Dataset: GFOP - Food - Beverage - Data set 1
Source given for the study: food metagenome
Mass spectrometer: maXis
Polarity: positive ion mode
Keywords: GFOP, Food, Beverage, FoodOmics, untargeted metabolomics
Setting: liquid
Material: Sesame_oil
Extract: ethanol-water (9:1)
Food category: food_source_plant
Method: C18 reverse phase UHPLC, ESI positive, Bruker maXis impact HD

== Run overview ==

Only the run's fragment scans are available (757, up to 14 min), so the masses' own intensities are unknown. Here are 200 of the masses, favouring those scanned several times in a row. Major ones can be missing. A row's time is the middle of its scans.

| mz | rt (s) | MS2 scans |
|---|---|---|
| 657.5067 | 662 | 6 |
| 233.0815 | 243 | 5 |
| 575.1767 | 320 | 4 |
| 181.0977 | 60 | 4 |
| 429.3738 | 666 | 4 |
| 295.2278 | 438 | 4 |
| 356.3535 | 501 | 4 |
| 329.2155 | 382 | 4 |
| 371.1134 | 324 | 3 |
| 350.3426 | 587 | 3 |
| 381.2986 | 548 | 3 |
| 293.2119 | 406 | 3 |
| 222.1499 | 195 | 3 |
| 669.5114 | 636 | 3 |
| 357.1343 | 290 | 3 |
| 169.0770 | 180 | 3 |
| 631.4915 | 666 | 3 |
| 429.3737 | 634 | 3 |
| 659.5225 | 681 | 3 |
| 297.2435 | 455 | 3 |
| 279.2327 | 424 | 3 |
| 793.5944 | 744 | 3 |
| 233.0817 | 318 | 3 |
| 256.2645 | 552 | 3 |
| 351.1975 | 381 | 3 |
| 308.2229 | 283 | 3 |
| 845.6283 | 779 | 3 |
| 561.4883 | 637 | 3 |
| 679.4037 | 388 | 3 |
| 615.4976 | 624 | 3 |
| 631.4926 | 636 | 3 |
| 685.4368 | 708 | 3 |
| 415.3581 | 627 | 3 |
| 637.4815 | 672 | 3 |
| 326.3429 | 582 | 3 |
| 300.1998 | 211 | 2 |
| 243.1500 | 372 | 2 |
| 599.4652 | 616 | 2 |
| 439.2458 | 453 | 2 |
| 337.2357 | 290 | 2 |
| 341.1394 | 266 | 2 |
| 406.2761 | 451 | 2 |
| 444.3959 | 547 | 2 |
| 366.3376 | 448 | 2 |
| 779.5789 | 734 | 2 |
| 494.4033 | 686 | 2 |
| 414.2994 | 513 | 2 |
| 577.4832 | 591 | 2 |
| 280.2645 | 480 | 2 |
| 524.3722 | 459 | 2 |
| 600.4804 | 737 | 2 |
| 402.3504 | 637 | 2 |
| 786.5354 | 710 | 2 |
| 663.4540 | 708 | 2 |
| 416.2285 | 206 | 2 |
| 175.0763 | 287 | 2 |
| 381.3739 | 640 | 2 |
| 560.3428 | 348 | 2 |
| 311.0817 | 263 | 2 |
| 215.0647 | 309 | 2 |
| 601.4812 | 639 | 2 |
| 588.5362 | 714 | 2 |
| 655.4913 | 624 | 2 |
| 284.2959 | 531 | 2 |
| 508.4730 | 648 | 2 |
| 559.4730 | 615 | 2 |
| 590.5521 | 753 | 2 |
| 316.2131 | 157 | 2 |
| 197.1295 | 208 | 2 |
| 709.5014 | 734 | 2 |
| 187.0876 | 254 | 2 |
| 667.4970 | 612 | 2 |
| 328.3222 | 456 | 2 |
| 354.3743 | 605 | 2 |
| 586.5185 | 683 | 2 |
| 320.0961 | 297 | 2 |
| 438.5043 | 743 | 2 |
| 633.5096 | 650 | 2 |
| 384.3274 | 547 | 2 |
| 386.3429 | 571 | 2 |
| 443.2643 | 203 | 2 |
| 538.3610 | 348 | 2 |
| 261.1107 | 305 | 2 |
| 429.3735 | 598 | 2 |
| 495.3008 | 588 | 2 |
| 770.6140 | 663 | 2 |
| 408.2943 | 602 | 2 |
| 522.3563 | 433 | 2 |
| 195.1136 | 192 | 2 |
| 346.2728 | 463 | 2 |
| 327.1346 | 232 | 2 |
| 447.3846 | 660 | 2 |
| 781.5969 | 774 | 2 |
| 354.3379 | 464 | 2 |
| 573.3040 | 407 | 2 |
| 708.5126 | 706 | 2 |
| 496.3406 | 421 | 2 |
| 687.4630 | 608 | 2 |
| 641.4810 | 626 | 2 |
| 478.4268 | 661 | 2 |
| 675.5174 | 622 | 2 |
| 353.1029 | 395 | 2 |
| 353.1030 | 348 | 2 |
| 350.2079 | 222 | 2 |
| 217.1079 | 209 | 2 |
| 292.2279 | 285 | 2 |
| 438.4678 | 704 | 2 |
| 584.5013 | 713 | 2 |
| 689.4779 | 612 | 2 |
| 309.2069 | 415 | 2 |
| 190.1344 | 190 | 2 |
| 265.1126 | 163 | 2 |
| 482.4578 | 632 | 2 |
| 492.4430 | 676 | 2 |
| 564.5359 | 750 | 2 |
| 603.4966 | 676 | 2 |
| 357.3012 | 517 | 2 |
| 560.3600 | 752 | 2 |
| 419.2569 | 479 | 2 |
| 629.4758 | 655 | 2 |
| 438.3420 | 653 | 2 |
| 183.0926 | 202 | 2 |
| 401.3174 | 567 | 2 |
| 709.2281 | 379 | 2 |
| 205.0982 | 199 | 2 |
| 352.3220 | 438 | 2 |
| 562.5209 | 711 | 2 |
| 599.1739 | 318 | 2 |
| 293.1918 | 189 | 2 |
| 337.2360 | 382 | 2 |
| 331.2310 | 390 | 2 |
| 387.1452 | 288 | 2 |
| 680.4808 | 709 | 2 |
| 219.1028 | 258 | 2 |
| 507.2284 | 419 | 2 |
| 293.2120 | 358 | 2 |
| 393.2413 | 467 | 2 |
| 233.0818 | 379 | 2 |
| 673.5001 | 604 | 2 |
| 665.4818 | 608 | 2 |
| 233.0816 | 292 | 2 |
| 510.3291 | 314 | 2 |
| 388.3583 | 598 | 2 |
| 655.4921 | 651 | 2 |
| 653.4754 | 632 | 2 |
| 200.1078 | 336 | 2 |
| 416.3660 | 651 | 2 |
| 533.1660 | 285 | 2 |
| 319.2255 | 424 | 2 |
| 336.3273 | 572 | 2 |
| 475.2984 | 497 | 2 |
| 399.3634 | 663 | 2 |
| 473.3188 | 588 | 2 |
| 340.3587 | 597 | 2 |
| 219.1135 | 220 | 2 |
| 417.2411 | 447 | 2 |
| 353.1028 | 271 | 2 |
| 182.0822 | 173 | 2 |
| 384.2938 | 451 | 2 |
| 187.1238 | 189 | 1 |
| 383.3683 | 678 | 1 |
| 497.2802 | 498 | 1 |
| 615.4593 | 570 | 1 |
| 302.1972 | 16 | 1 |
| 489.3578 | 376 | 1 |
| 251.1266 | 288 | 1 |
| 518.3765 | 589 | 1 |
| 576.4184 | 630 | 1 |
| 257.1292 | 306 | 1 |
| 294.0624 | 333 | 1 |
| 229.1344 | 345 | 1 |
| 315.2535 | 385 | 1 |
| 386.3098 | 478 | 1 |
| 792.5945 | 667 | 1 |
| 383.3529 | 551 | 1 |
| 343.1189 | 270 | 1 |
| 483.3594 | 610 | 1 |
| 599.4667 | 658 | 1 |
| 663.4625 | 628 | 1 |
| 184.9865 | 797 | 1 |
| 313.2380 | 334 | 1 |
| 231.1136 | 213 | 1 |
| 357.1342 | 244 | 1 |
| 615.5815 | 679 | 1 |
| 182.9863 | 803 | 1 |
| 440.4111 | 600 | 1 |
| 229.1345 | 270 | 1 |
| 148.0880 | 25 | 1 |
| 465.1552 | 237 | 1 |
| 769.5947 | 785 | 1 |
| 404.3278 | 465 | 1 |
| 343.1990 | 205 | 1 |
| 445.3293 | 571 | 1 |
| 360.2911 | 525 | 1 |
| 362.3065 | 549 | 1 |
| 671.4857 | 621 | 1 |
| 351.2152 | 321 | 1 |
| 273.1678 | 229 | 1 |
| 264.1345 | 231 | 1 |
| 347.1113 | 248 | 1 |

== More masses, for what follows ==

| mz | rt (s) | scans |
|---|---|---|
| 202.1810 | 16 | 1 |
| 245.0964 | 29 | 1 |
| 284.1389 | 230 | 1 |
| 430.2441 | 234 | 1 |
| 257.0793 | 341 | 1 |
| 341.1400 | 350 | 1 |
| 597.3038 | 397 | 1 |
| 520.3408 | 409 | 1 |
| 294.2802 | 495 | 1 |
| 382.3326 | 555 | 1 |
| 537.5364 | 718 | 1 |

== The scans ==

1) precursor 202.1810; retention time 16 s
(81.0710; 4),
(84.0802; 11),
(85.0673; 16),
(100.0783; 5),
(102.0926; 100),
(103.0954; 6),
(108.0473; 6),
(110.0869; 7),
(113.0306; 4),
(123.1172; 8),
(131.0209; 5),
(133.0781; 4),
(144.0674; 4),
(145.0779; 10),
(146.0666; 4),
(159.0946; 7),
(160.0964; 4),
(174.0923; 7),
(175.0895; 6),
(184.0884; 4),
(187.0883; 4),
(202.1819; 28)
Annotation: [M+H]+ of C11H23NO2; a weak lead is 4-Hydroxy-1-(2-hydroxyethyl)-2,2,6,6-tetramethylpiperidine, CC1(C)CC(O)CC(C)(C)N1CCO or something close to it.
Possible structures for C11H23NO2 [M+H]+ (probability):
4-Hydroxy-1-(2-hydroxyethyl)-2,2,6,6-tetramethylpiperidine, CC1(C)CC(O)CC(C)(C)N1CCO: 0.45
not listed: 0.55
Assigned peaks:
m/z 81.0710 C6H9+
m/z 102.0926 C5H12NO+
m/z 123.1172 C9H15+
m/z 202.1819 C11H24NO2+ precursor

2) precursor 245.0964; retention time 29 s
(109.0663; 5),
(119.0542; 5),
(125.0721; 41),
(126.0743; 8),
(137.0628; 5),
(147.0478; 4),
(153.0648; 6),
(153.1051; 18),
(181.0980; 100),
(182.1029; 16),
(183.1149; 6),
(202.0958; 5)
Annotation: [M+H]+ of C10H16N2O3S; a weak lead is Cyclo(L-Pro-OMet), C[S+]([O-])CCC1NC(=O)C2CCCN2C1=O or something close to it. Class: Carboxylic acids and derivatives.
Assigned peaks:
m/z 109.0663 C7H9O+
m/z 119.0542 C5H11OS+
m/z 125.0721 C6H9N2O+
m/z 147.0478 C6H11O2S+ (loss of C4H6N2O)
m/z 181.0980 C9H13N2O2+ (loss of CH4OS)
m/z 183.1149 C9H15N2O2+ (loss of CH2OS)

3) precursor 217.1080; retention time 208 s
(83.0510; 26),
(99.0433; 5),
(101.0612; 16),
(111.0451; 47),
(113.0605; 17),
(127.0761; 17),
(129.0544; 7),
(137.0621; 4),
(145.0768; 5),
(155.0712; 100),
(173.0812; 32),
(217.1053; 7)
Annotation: [M+H]+ of C10H16O5; best candidate, uncertain: Lactone G (AA-DEG), O=C1CCCCC(=O)OCCOCCO1.
Possible structures for C10H16O5 [M+H]+ (probability):
Lactone G (AA-DEG), O=C1CCCCC(=O)OCCOCCO1: 0.60
not listed: 0.40
Assigned peaks:
m/z 101.0612 C5H9O2+
m/z 111.0451 C6H7O2+
m/z 113.0605 C6H9O2+
m/z 127.0761 C7H11O2+ (loss of C3H6O3)
m/z 155.0712 C8H11O3+ (loss of C2H6O2)
m/z 173.0812 C8H13O4+ (loss of C2H4O)

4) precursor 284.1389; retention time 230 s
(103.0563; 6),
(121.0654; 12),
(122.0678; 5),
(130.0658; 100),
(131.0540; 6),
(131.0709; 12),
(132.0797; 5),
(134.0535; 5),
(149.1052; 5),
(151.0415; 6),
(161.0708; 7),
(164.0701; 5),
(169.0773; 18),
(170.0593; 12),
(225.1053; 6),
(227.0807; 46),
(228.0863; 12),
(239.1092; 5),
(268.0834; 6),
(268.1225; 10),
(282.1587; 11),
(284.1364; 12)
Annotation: cyclo(L-Trp-L-Pro), O=C1NC(Cc2c[nH]c3ccccc23)C(=O)N2CCCC12 or a close isomer (C16H17N3O2, [M+H]+). Class: Carboxylic acids and derivatives. A better scan would help confirm this.
Assigned peaks:
m/z 121.0654 C8H9O+
m/z 130.0658 C9H8N+
m/z 169.0773 C11H9N2+
m/z 225.1053 C14H13N2O+ (loss of C2H5NO)

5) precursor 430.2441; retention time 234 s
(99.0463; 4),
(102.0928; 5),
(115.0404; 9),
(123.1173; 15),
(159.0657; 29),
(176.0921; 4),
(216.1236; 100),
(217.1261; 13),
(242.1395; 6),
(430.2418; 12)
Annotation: [M+H]+ of C21H35NO8, probably COC(=O)CCC(=O)OCCN1C(C)(C)CC(OC(=O)CCC(=O)OC)CC1(C)C. Class: Carboxylic acids and derivatives.
Possible structures for C21H35NO8 [M+H]+ (probability):
COC(=O)CCC(=O)OCCN1C(C)(C)CC(OC(=O)CCC(=O)OC)CC1(C)C: 0.78
not listed: 0.22
Assigned peaks:
m/z 102.0928 C5H12NO+
m/z 115.0404 C5H7O3+
m/z 123.1173 C9H15+
m/z 159.0657 C7H11O4+
m/z 176.0921 C7H14NO4+
m/z 216.1236 C10H18NO4+
m/z 242.1395 C12H20NO4+
m/z 430.2418 C21H36NO8+ precursor

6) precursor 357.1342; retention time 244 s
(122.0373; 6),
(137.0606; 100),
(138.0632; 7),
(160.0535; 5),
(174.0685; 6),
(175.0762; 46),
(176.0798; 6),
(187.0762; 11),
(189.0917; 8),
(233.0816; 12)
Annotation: [M+H]+ of C20H20O6; best candidate, uncertain: Conidendrin, COc1cc(C2c3cc(O)c(OC)cc3CC3C(=O)OCC32)ccc1O. Class: Lignan lactones.
Possible structures (probability):
Conidendrin, COc1cc(C2c3cc(O)c(OC)cc3CC3C(=O)OCC32)ccc1O as [M+H]+: 0.67
Nortrachelogenin, COc1cc(CC2COC(=O)C2(O)Cc2ccc(O)c(OC)c2)ccc1O as [M+H-H2O]+: 0.07
not listed: 0.26
Assigned peaks:
m/z 137.0606 C8H9O2+
m/z 175.0762 C11H11O2+
m/z 187.0762 C12H11O2+
m/z 189.0917 C12H13O2+
m/z 233.0816 C13H13O4+

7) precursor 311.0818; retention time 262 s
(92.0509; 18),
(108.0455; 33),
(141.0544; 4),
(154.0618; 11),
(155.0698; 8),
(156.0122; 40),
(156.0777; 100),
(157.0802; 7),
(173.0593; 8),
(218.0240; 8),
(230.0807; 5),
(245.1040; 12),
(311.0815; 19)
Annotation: [M+H]+ of C12H14N4O4S, probably Sulfadimethoxine, COc1cc(NS(=O)(=O)c2ccc(N)cc2)nc(OC)n1. Class: Benzene and substituted derivatives.
Possible structures for C12H14N4O4S [M+H]+ (probability):
Sulfadimethoxine, COc1cc(NS(=O)(=O)c2ccc(N)cc2)nc(OC)n1: 0.79
sulphamoprine, COc1cc(OC)nc(NS(=O)(=O)c2ccc(N)cc2)n1: 0.09
Sulfadoxine, COc1ncnc(NS(=O)(=O)c2ccc(N)cc2)c1OC: 0.05
not listed: 0.07
Assigned peaks:
m/z 92.0509 C6H6N+
m/z 108.0455 C6H6NO+
m/z 154.0618 C6H8N3O2+
m/z 156.0122 C6H6NO2S+
m/z 156.0777 C6H10N3O2+
m/z 218.0240 C6H8N3O4S+ (loss of C6H7N)
m/z 245.1040 C12H13N4O2+ (loss of H2O2S)
m/z 311.0815 C12H15N4O4S+ precursor

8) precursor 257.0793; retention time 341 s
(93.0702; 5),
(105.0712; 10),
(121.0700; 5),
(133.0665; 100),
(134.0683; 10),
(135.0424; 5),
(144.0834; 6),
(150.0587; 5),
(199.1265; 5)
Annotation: [M+Na]+ of C13H14O4; best candidate, uncertain: 1'-Acetoxychavicol acetate, C=CC(OC(C)=O)c1ccc(OC(C)=O)cc1.
Possible structures for C13H14O4 [M+Na]+ (probability):
1'-Acetoxychavicol acetate, C=CC(OC(C)=O)c1ccc(OC(C)=O)cc1: 0.60
4-hydroxy cinnamyl alcohol diacetate, CC(=O)OCC=Cc1ccc(OC(C)=O)cc1: 0.05
not listed: 0.35
Assigned peaks:
m/z 93.0702 C7H9+
m/z 105.0712 C8H9+
m/z 133.0665 C9H9O+
m/z 135.0424 C6H8NaO2+

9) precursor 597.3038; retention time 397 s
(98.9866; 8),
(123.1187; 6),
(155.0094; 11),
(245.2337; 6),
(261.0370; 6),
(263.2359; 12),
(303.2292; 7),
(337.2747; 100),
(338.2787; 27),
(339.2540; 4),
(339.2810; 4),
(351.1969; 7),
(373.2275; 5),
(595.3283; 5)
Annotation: Tentatively the lipid LPI 18:2 (C27H49O12P, [M+H]+). A better scan would help confirm this.
Assigned peaks:
m/z 123.1187 C9H15+
m/z 337.2747 C21H37O3+
m/z 339.2540 C20H35O4+
m/z 351.1969 C16H32O6P+

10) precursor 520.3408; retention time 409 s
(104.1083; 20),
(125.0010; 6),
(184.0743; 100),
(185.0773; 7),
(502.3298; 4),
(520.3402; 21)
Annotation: [M+H]+ of LPC 18:2, C26H50NO7P (rule-based lipid annotation).
Assigned peaks:
m/z 104.1083 C5H14NO+
m/z 125.0010 C2H6O4P+
m/z 184.0743 C5H15NO4P+
m/z 502.3298 C26H49NO6P+ (loss of H2O)
m/z 520.3402 C26H51NO7P+ precursor

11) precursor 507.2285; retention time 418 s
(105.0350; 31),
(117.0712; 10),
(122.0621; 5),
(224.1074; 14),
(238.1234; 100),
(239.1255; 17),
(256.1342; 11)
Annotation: [M+H]+, C32H30N2O4, O=C(NC(COC(=O)C(Cc1ccccc1)NC(=O)c1ccccc1)Cc1ccccc1)c1ccccc1, Asperphenamate [level 2]. Class: Carboxylic acids and derivatives.
Assigned peaks:
m/z 105.0350 C7H5O+ benzoyl
m/z 117.0712 C9H9+
m/z 224.1074 C15H14NO+
m/z 238.1234 C16H16NO+
m/z 256.1342 C16H18NO2+

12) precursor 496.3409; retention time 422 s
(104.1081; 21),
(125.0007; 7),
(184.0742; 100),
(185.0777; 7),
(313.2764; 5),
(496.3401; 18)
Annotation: lysophosphatidylcholine; LPC 16:0; C24H50NO7P; [M+H]+.
Assigned peaks:
m/z 104.1081 C5H14NO+
m/z 125.0007 C2H6O4P+
m/z 184.0742 C5H15NO4P+
m/z 313.2764 C19H37O3+
m/z 496.3401 C24H51NO7P+ precursor

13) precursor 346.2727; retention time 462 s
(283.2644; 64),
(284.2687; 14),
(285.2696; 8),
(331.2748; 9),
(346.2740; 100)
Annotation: Likely the lipid NAE 18:2 (C20H37NO2, [M+Na]+). This ion alone may not settle the call.
Assigned peaks:
m/z 283.2644 C18H35O2+ (loss of C2H2NNa)
m/z 346.2740 C20H37NNaO2+ precursor

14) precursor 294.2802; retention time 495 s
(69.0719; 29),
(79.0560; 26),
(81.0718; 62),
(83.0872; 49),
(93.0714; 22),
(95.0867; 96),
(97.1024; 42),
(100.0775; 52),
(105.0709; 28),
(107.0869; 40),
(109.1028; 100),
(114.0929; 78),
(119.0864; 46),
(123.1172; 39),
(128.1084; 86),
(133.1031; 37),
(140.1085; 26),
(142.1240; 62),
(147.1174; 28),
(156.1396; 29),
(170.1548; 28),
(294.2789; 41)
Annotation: Tentatively the lipid FA 18:2 amide of methylamine (C19H35NO, [M+H]+).
Assigned peaks:
m/z 83.0872 C6H11+
m/z 93.0714 C7H9+
m/z 95.0867 C7H11+
m/z 97.1024 C7H13+
m/z 100.0775 C5H10NO+
m/z 105.0709 C8H9+
m/z 107.0869 C8H11+
m/z 109.1028 C8H13+
m/z 114.0929 C6H12NO+
m/z 119.0864 C9H11+
m/z 123.1172 C9H15+
m/z 128.1084 C7H14NO+
m/z 133.1031 C10H13+
m/z 140.1085 C8H14NO+
m/z 142.1240 C8H16NO+
m/z 147.1174 C11H15+
m/z 156.1396 C9H18NO+
m/z 170.1548 C10H20NO+
m/z 294.2789 C19H36NO+ precursor

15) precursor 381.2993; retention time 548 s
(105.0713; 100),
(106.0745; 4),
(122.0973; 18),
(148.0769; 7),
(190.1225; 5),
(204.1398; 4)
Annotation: Likely the lipid MG 18:0 (C21H42O4, [M+Na]+). This ion alone may not settle the call.
Assigned peaks:
m/z 105.0713 C8H9+

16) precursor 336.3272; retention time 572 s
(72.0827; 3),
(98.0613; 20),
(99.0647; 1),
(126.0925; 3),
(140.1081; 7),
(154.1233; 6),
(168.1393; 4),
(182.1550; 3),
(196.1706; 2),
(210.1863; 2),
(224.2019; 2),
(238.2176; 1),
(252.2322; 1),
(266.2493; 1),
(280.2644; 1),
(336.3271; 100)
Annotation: Tentatively the lipid FA 18:1 amide of pyrrolidine (C22H41NO, [M+H]+).
Assigned peaks:
m/z 98.0613 C5H8NO+
m/z 126.0925 C7H12NO+
m/z 140.1081 C8H14NO+
m/z 154.1233 C9H16NO+
m/z 168.1393 C10H18NO+
m/z 182.1550 C11H20NO+
m/z 196.1706 C12H22NO+
m/z 210.1863 C13H24NO+
m/z 224.2019 C14H26NO+
m/z 238.2176 C15H28NO+ (loss of C7H14)
m/z 266.2493 C17H32NO+ (loss of C5H10)
m/z 280.2644 C18H34NO+ (loss of C4H8)
m/z 336.3271 C22H42NO+ precursor

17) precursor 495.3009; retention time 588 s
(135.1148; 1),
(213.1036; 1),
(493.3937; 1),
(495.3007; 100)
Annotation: [M]+ of C33H39N2O2, probably Cc1ccc(-c2ccc3c(c2)C=C(C(=O)Nc2ccc(C[N+](C)(C)C4CCOCC4)cc2)CCC3)cc1. A better scan would help confirm this.
Possible structures for C33H39N2O2 [M]+ (probability):
Cc1ccc(-c2ccc3c(c2)C=C(C(=O)Nc2ccc(C[N+](C)(C)C4CCOCC4)cc2)CCC3)cc1: 0.72
not listed: 0.28
Assigned peaks:
m/z 135.1148 C5H15N2O2+
m/z 213.1036 C13H13N2O+
m/z 495.3007 C33H39N2O2+ precursor

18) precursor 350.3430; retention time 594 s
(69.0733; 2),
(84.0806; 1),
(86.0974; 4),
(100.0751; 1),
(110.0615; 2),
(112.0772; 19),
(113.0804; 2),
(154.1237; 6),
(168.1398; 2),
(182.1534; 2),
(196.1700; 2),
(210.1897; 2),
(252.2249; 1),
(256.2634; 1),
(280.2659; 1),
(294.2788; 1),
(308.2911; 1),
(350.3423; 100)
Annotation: Tentatively the lipid FA 18:1 amide of piperidine (C23H43NO, [M+H]+).
Assigned peaks:
m/z 84.0806 C5H10N+
m/z 86.0974 C5H12N+
m/z 110.0615 C6H8NO+
m/z 112.0772 C6H10NO+
m/z 154.1237 C9H16NO+
m/z 168.1398 C10H18NO+
m/z 196.1700 C12H22NO+
m/z 280.2659 C18H34NO+ (loss of C5H10)
m/z 350.3423 C23H44NO+ precursor

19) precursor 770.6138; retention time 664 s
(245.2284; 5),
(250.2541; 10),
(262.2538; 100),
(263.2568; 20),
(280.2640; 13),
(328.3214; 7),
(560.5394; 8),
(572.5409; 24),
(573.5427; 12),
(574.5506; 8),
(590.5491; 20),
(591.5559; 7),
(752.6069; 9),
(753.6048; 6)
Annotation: [M+H]+ of HexCer 38:2;O3, C44H83NO9.
Assigned peaks:
m/z 245.2284 C18H29+
m/z 250.2541 C17H32N+
m/z 262.2538 C18H32N+
m/z 280.2640 C18H34NO+
m/z 328.3214 C20H42NO2+
m/z 590.5491 C42H70O+•
m/z 591.5559 C42H71O+
m/z 752.6069 C44H82NO8+ (loss of H2O)

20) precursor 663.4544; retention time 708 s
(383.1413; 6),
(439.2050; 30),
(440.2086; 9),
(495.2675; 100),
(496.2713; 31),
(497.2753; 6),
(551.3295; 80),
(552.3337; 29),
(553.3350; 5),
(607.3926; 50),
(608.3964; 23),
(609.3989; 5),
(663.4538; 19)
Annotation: Neutral formula C42H63O4P ([M+H]+); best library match Tris(2,4-di-tert-butylphenyl)phosphate, SMILES CC(C)(C)c1ccc(OP(=O)(Oc2ccc(C(C)(C)C)cc2C(C)(C)C)Oc2ccc(C(C)(C)C)cc2C(C)(C)C)c(C(C)(C)C)c1. Compound class: Organic acids and derivatives / Organic phosphoric acids and derivatives.
Assigned peaks:
m/z 383.1413 C22H24O4P+
m/z 439.2050 C26H32O4P+
m/z 495.2675 C30H40O4P+
m/z 551.3295 C34H48O4P+
m/z 607.3926 C38H56O4P+ (loss of C4H8)
m/z 663.4538 C42H64O4P+ precursor

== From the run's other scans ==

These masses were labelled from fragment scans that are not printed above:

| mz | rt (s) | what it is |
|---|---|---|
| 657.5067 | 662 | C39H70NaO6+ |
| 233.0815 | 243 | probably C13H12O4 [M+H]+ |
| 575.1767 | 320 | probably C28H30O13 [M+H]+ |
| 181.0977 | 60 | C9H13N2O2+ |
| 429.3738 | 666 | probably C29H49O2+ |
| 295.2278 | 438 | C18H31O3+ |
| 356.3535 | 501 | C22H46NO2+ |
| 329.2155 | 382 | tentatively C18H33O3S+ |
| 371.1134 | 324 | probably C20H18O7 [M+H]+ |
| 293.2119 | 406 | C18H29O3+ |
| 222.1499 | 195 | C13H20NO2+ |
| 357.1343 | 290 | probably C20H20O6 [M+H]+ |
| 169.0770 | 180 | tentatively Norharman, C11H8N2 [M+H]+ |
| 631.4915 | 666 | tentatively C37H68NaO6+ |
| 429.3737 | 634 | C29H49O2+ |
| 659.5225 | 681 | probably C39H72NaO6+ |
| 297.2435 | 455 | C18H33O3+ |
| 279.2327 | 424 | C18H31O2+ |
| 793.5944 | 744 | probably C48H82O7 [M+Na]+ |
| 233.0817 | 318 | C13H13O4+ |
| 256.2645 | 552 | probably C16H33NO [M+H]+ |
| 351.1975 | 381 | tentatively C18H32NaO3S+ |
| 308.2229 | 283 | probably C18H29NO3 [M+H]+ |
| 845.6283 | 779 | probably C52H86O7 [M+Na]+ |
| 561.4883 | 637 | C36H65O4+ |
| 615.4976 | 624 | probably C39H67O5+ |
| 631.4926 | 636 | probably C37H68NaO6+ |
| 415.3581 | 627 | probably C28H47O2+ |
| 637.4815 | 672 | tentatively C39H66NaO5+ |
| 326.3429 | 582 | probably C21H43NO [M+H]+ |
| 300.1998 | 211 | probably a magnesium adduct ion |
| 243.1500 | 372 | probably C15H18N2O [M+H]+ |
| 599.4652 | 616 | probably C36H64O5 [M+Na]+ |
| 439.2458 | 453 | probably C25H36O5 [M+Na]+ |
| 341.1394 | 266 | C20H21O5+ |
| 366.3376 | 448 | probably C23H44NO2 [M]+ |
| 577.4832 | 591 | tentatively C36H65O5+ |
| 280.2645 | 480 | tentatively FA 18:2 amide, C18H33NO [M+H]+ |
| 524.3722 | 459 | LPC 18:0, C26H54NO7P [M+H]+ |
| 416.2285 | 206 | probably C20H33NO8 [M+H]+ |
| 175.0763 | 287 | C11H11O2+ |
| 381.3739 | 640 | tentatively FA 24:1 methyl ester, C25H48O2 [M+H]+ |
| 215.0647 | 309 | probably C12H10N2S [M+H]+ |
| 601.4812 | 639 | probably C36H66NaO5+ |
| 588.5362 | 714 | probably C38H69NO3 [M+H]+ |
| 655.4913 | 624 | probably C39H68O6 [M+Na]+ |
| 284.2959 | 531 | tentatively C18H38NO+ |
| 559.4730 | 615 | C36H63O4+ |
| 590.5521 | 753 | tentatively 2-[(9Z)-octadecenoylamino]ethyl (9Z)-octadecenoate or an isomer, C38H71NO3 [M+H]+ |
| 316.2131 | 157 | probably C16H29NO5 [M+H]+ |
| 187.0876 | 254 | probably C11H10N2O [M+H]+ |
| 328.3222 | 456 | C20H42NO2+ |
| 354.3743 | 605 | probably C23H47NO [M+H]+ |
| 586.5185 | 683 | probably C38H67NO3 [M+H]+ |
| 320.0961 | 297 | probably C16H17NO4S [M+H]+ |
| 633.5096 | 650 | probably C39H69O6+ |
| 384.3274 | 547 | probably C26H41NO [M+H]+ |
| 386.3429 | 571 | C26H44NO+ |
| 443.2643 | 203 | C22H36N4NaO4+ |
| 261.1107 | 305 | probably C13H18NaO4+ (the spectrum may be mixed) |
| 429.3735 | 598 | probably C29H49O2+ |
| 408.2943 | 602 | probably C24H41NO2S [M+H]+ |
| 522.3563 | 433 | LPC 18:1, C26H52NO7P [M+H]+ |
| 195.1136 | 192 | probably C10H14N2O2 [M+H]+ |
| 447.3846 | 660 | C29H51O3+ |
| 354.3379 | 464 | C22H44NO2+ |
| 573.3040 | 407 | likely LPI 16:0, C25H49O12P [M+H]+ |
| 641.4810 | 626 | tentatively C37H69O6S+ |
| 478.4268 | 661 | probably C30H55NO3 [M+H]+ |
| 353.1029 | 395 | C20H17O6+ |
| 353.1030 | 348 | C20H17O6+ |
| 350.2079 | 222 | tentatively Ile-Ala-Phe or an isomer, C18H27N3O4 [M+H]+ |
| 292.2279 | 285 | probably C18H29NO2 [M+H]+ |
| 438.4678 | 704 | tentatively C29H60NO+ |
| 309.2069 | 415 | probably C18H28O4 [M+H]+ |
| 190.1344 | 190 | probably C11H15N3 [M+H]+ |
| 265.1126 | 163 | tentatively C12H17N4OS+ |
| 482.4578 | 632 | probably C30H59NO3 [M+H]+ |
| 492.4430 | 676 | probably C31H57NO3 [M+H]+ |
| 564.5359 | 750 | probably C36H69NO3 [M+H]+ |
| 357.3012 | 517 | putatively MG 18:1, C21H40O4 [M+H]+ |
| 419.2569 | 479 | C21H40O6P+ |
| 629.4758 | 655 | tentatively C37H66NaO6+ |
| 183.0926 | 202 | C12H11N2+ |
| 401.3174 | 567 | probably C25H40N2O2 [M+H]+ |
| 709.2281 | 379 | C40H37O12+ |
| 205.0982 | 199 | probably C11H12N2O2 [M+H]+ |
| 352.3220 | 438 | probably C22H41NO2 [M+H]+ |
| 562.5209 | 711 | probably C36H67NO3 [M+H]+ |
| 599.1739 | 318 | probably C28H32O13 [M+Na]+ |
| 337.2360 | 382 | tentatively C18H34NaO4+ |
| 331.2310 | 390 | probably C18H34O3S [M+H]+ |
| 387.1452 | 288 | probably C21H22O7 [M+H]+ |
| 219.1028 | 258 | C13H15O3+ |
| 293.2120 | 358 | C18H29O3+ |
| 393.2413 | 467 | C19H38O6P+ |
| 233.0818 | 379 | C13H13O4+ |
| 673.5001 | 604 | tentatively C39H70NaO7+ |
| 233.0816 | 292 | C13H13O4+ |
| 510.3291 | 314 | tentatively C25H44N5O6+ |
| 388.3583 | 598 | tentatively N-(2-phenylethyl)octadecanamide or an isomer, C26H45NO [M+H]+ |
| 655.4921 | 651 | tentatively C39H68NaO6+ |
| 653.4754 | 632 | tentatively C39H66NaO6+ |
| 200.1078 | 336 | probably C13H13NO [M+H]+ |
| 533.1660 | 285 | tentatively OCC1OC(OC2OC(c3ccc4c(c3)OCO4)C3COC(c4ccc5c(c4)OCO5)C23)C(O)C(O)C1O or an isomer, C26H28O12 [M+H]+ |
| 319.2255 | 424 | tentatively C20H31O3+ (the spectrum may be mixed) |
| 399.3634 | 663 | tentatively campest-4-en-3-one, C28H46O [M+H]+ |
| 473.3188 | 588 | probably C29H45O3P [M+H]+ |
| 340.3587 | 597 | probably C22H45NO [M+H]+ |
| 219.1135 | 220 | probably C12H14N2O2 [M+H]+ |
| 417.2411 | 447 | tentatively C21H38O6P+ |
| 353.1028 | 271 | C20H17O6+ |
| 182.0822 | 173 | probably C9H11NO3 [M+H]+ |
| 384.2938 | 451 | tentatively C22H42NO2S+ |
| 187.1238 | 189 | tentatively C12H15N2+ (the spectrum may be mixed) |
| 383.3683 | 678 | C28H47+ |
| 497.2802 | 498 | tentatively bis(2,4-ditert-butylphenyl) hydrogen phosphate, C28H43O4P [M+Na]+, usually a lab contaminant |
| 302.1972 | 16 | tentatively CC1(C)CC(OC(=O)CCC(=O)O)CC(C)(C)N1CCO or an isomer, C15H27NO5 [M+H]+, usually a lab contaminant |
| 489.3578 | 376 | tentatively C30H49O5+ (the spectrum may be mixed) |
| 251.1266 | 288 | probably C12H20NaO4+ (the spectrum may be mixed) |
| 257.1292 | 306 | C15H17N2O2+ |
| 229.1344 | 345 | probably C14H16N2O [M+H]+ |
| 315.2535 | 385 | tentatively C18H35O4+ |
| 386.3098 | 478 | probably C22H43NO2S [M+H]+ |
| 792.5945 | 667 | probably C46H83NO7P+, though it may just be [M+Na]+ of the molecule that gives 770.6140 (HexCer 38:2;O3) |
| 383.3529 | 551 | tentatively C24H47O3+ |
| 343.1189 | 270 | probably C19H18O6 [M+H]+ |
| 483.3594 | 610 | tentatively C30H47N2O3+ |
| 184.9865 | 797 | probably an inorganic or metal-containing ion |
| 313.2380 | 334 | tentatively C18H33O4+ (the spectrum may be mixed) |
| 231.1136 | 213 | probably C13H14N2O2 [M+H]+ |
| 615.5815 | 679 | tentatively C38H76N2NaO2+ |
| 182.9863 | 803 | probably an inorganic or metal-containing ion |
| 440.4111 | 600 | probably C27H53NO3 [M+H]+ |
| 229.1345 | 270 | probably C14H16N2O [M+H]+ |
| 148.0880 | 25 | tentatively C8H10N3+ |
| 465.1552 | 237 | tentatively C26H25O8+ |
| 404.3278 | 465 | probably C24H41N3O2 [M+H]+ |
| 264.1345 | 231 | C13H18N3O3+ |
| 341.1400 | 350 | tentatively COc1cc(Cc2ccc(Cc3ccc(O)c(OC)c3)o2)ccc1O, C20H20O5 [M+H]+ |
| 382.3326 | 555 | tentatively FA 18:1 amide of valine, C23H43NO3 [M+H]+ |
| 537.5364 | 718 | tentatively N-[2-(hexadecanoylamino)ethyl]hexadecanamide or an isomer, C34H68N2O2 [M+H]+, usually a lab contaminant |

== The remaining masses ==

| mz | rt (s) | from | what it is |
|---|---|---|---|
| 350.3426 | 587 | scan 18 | tentatively FA 18:1 amide of piperidine, C23H43NO [M+H]+ |
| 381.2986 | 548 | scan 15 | likely MG 18:0, C21H42O4 [M+Na]+ |
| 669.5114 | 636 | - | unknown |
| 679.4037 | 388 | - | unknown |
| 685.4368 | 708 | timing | probably [M+Na]+ of the molecule that gives 663.4540 (putatively Tris(2,4-di-tert-butylphenyl)phosphate), usually a lab contaminant |
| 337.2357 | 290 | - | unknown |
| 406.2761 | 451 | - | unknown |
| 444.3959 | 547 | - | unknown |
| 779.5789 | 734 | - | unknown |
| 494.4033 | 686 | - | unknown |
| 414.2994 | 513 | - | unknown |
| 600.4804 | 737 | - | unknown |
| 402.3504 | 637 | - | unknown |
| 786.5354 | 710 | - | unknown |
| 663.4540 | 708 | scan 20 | putatively Tris(2,4-di-tert-butylphenyl)phosphate, C42H63O4P [M+H]+, usually a lab contaminant |
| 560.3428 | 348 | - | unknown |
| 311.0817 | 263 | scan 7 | likely Sulfadimethoxine, C12H14N4O4S [M+H]+, often an added standard |
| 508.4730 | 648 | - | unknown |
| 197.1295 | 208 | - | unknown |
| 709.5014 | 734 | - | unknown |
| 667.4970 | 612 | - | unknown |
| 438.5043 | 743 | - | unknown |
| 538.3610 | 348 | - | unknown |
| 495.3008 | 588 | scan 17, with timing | likely Cc1ccc(-c2ccc3c(c2)C=C(C(=O)Nc2ccc(C[N+](C)(C)C4CCOCC4)cc2)CCC3)cc1, C33H39N2O2 [M]+, though it may just be [M+Na]+ of the molecule that gives 473.3188 (C29H45O3P) |
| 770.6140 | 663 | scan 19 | HexCer 38:2;O3, C44H83NO9 [M+H]+ |
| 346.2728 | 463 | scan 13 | likely NAE 18:2, C20H37NO2 [M+Na]+ |
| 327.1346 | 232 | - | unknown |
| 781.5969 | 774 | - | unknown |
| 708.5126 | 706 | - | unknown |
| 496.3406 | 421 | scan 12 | LPC 16:0, C24H50NO7P [M+H]+ |
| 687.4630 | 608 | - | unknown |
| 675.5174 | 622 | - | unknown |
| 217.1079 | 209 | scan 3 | tentatively Lactone G (AA-DEG), C10H16O5 [M+H]+, usually a lab contaminant |
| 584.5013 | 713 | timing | probably [M+Na]+ of the molecule that gives 562.5209 (C36H67NO3) |
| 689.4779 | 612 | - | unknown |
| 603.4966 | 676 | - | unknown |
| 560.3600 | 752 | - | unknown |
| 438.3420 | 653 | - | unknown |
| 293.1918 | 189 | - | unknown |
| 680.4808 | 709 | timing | probably [M+NH4]+ of the molecule that gives 663.4540 (putatively Tris(2,4-di-tert-butylphenyl)phosphate), usually a lab contaminant |
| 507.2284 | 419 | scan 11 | putatively Asperphenamate, C32H30N2O4 [M+H]+ |
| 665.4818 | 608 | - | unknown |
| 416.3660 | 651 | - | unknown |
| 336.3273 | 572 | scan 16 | tentatively FA 18:1 amide of pyrrolidine, C22H41NO [M+H]+, usually a lab contaminant |
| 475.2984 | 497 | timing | probably [M+H]+ of the molecule that gives 497.2802 (C28H43O4P), usually a lab contaminant |
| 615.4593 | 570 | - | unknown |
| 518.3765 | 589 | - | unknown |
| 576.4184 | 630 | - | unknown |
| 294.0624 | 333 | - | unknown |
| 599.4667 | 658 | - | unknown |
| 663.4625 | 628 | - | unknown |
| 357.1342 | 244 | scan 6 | tentatively Conidendrin, C20H20O6 [M+H]+ |
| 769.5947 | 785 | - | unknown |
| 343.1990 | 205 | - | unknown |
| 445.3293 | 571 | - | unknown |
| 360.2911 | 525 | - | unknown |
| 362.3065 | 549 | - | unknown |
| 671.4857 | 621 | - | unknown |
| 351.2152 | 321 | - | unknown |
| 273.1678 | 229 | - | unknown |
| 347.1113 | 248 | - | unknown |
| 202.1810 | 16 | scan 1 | tentatively 4-Hydroxy-1-(2-hydroxyethyl)-2,2,6,6-tetramethylpiperidine or an isomer, C11H23NO2 [M+H]+, usually a lab contaminant |
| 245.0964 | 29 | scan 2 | tentatively Cyclo(L-Pro-OMet) or an isomer, C10H16N2O3S [M+H]+ |
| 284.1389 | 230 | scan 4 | likely cyclo(L-Trp-L-Pro) or an isomer, C16H17N3O2 [M+H]+ |
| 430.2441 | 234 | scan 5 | likely COC(=O)CCC(=O)OCCN1C(C)(C)CC(OC(=O)CCC(=O)OC)CC1(C)C, C21H35NO8 [M+H]+, usually a lab contaminant |
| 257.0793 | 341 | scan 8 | tentatively 1'-Acetoxychavicol acetate, C13H14O4 [M+Na]+ |
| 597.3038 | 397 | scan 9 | tentatively LPI 18:2, C27H49O12P [M+H]+ |
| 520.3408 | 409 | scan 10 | LPC 18:2, C26H50NO7P [M+H]+ |
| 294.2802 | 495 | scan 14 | tentatively FA 18:2 amide of methylamine, C19H35NO [M+H]+ |

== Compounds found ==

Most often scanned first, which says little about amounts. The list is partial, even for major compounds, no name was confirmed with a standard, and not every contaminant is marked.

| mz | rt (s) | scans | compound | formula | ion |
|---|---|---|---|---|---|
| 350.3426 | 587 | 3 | tentatively FA 18:1 amide of piperidine | C23H43NO | [M+H]+ |
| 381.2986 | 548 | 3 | likely MG 18:0 | C21H42O4 | [M+Na]+ |
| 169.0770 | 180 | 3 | tentatively Norharman | C11H8N2 | [M+H]+ |
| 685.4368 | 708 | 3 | putatively Tris(2,4-di-tert-butylphenyl)phosphate, usually a lab contaminant | C42H63O4P | probably [M+Na]+ |
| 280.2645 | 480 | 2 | tentatively FA 18:2 amide | C18H33NO | [M+H]+ |
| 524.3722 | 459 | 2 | LPC 18:0 | C26H54NO7P | [M+H]+ |
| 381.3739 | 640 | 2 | tentatively FA 24:1 methyl ester | C25H48O2 | [M+H]+ |
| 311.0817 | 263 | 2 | likely Sulfadimethoxine, often an added standard | C12H14N4O4S | [M+H]+ |
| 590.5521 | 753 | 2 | tentatively 2-[(9Z)-octadecenoylamino]ethyl (9Z)-octadecenoate or an isomer | C38H71NO3 | [M+H]+ |
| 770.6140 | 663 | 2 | HexCer 38:2;O3 | C44H83NO9 | [M+H]+ |
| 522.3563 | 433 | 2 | LPC 18:1 | C26H52NO7P | [M+H]+ |
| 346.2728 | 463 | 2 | likely NAE 18:2 | C20H37NO2 | [M+Na]+ |
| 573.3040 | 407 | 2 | likely LPI 16:0 | C25H49O12P | [M+H]+ |
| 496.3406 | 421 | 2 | LPC 16:0 | C24H50NO7P | [M+H]+ |
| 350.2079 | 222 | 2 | tentatively Ile-Ala-Phe or an isomer | C18H27N3O4 | [M+H]+ |
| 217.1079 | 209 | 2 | tentatively Lactone G (AA-DEG), usually a lab contaminant | C10H16O5 | [M+H]+ |
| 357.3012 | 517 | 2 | putatively MG 18:1 | C21H40O4 | [M+H]+ |
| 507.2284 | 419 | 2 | putatively Asperphenamate | C32H30N2O4 | [M+H]+ |
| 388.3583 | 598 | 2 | tentatively N-(2-phenylethyl)octadecanamide or an isomer | C26H45NO | [M+H]+ |
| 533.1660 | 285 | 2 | tentatively OCC1OC(OC2OC(c3ccc4c(c3)OCO4)C3COC(c4ccc5c(c4)OCO5)C23)C(O)C(O)C1O or an isomer | C26H28O12 | [M+H]+ |
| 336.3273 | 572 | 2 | tentatively FA 18:1 amide of pyrrolidine, usually a lab contaminant | C22H41NO | [M+H]+ |
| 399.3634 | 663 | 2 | tentatively campest-4-en-3-one | C28H46O | [M+H]+ |
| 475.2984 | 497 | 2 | tentatively bis(2,4-ditert-butylphenyl) hydrogen phosphate, usually a lab contaminant | C28H43O4P | probably [M+H]+ |
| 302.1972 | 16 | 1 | tentatively CC1(C)CC(OC(=O)CCC(=O)O)CC(C)(C)N1CCO or an isomer, usually a lab contaminant | C15H27NO5 | [M+H]+ |
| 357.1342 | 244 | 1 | tentatively Conidendrin | C20H20O6 | [M+H]+ |
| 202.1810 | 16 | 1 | tentatively 4-Hydroxy-1-(2-hydroxyethyl)-2,2,6,6-tetramethylpiperidine or an isomer, usually a lab contaminant | C11H23NO2 | [M+H]+ |
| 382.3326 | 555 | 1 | tentatively FA 18:1 amide of valine | C23H43NO3 | [M+H]+ |
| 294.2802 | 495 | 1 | tentatively FA 18:2 amide of methylamine | C19H35NO | [M+H]+ |
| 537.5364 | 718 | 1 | tentatively N-[2-(hexadecanoylamino)ethyl]hexadecanamide or an isomer, usually a lab contaminant | C34H68N2O2 | [M+H]+ |
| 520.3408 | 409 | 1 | LPC 18:2 | C26H50NO7P | [M+H]+ |
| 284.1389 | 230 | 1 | likely cyclo(L-Trp-L-Pro) or an isomer | C16H17N3O2 | [M+H]+ |
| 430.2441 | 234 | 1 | likely COC(=O)CCC(=O)OCCN1C(C)(C)CC(OC(=O)CCC(=O)OC)CC1(C)C, usually a lab contaminant | C21H35NO8 | [M+H]+ |
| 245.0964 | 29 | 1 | tentatively Cyclo(L-Pro-OMet) or an isomer | C10H16N2O3S | [M+H]+ |
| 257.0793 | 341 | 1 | tentatively 1'-Acetoxychavicol acetate | C13H14O4 | [M+Na]+ |
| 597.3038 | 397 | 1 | tentatively LPI 18:2 | C27H49O12P | [M+H]+ |
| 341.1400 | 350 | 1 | tentatively COc1cc(Cc2ccc(Cc3ccc(O)c(OC)c3)o2)ccc1O | C20H20O5 | [M+H]+ |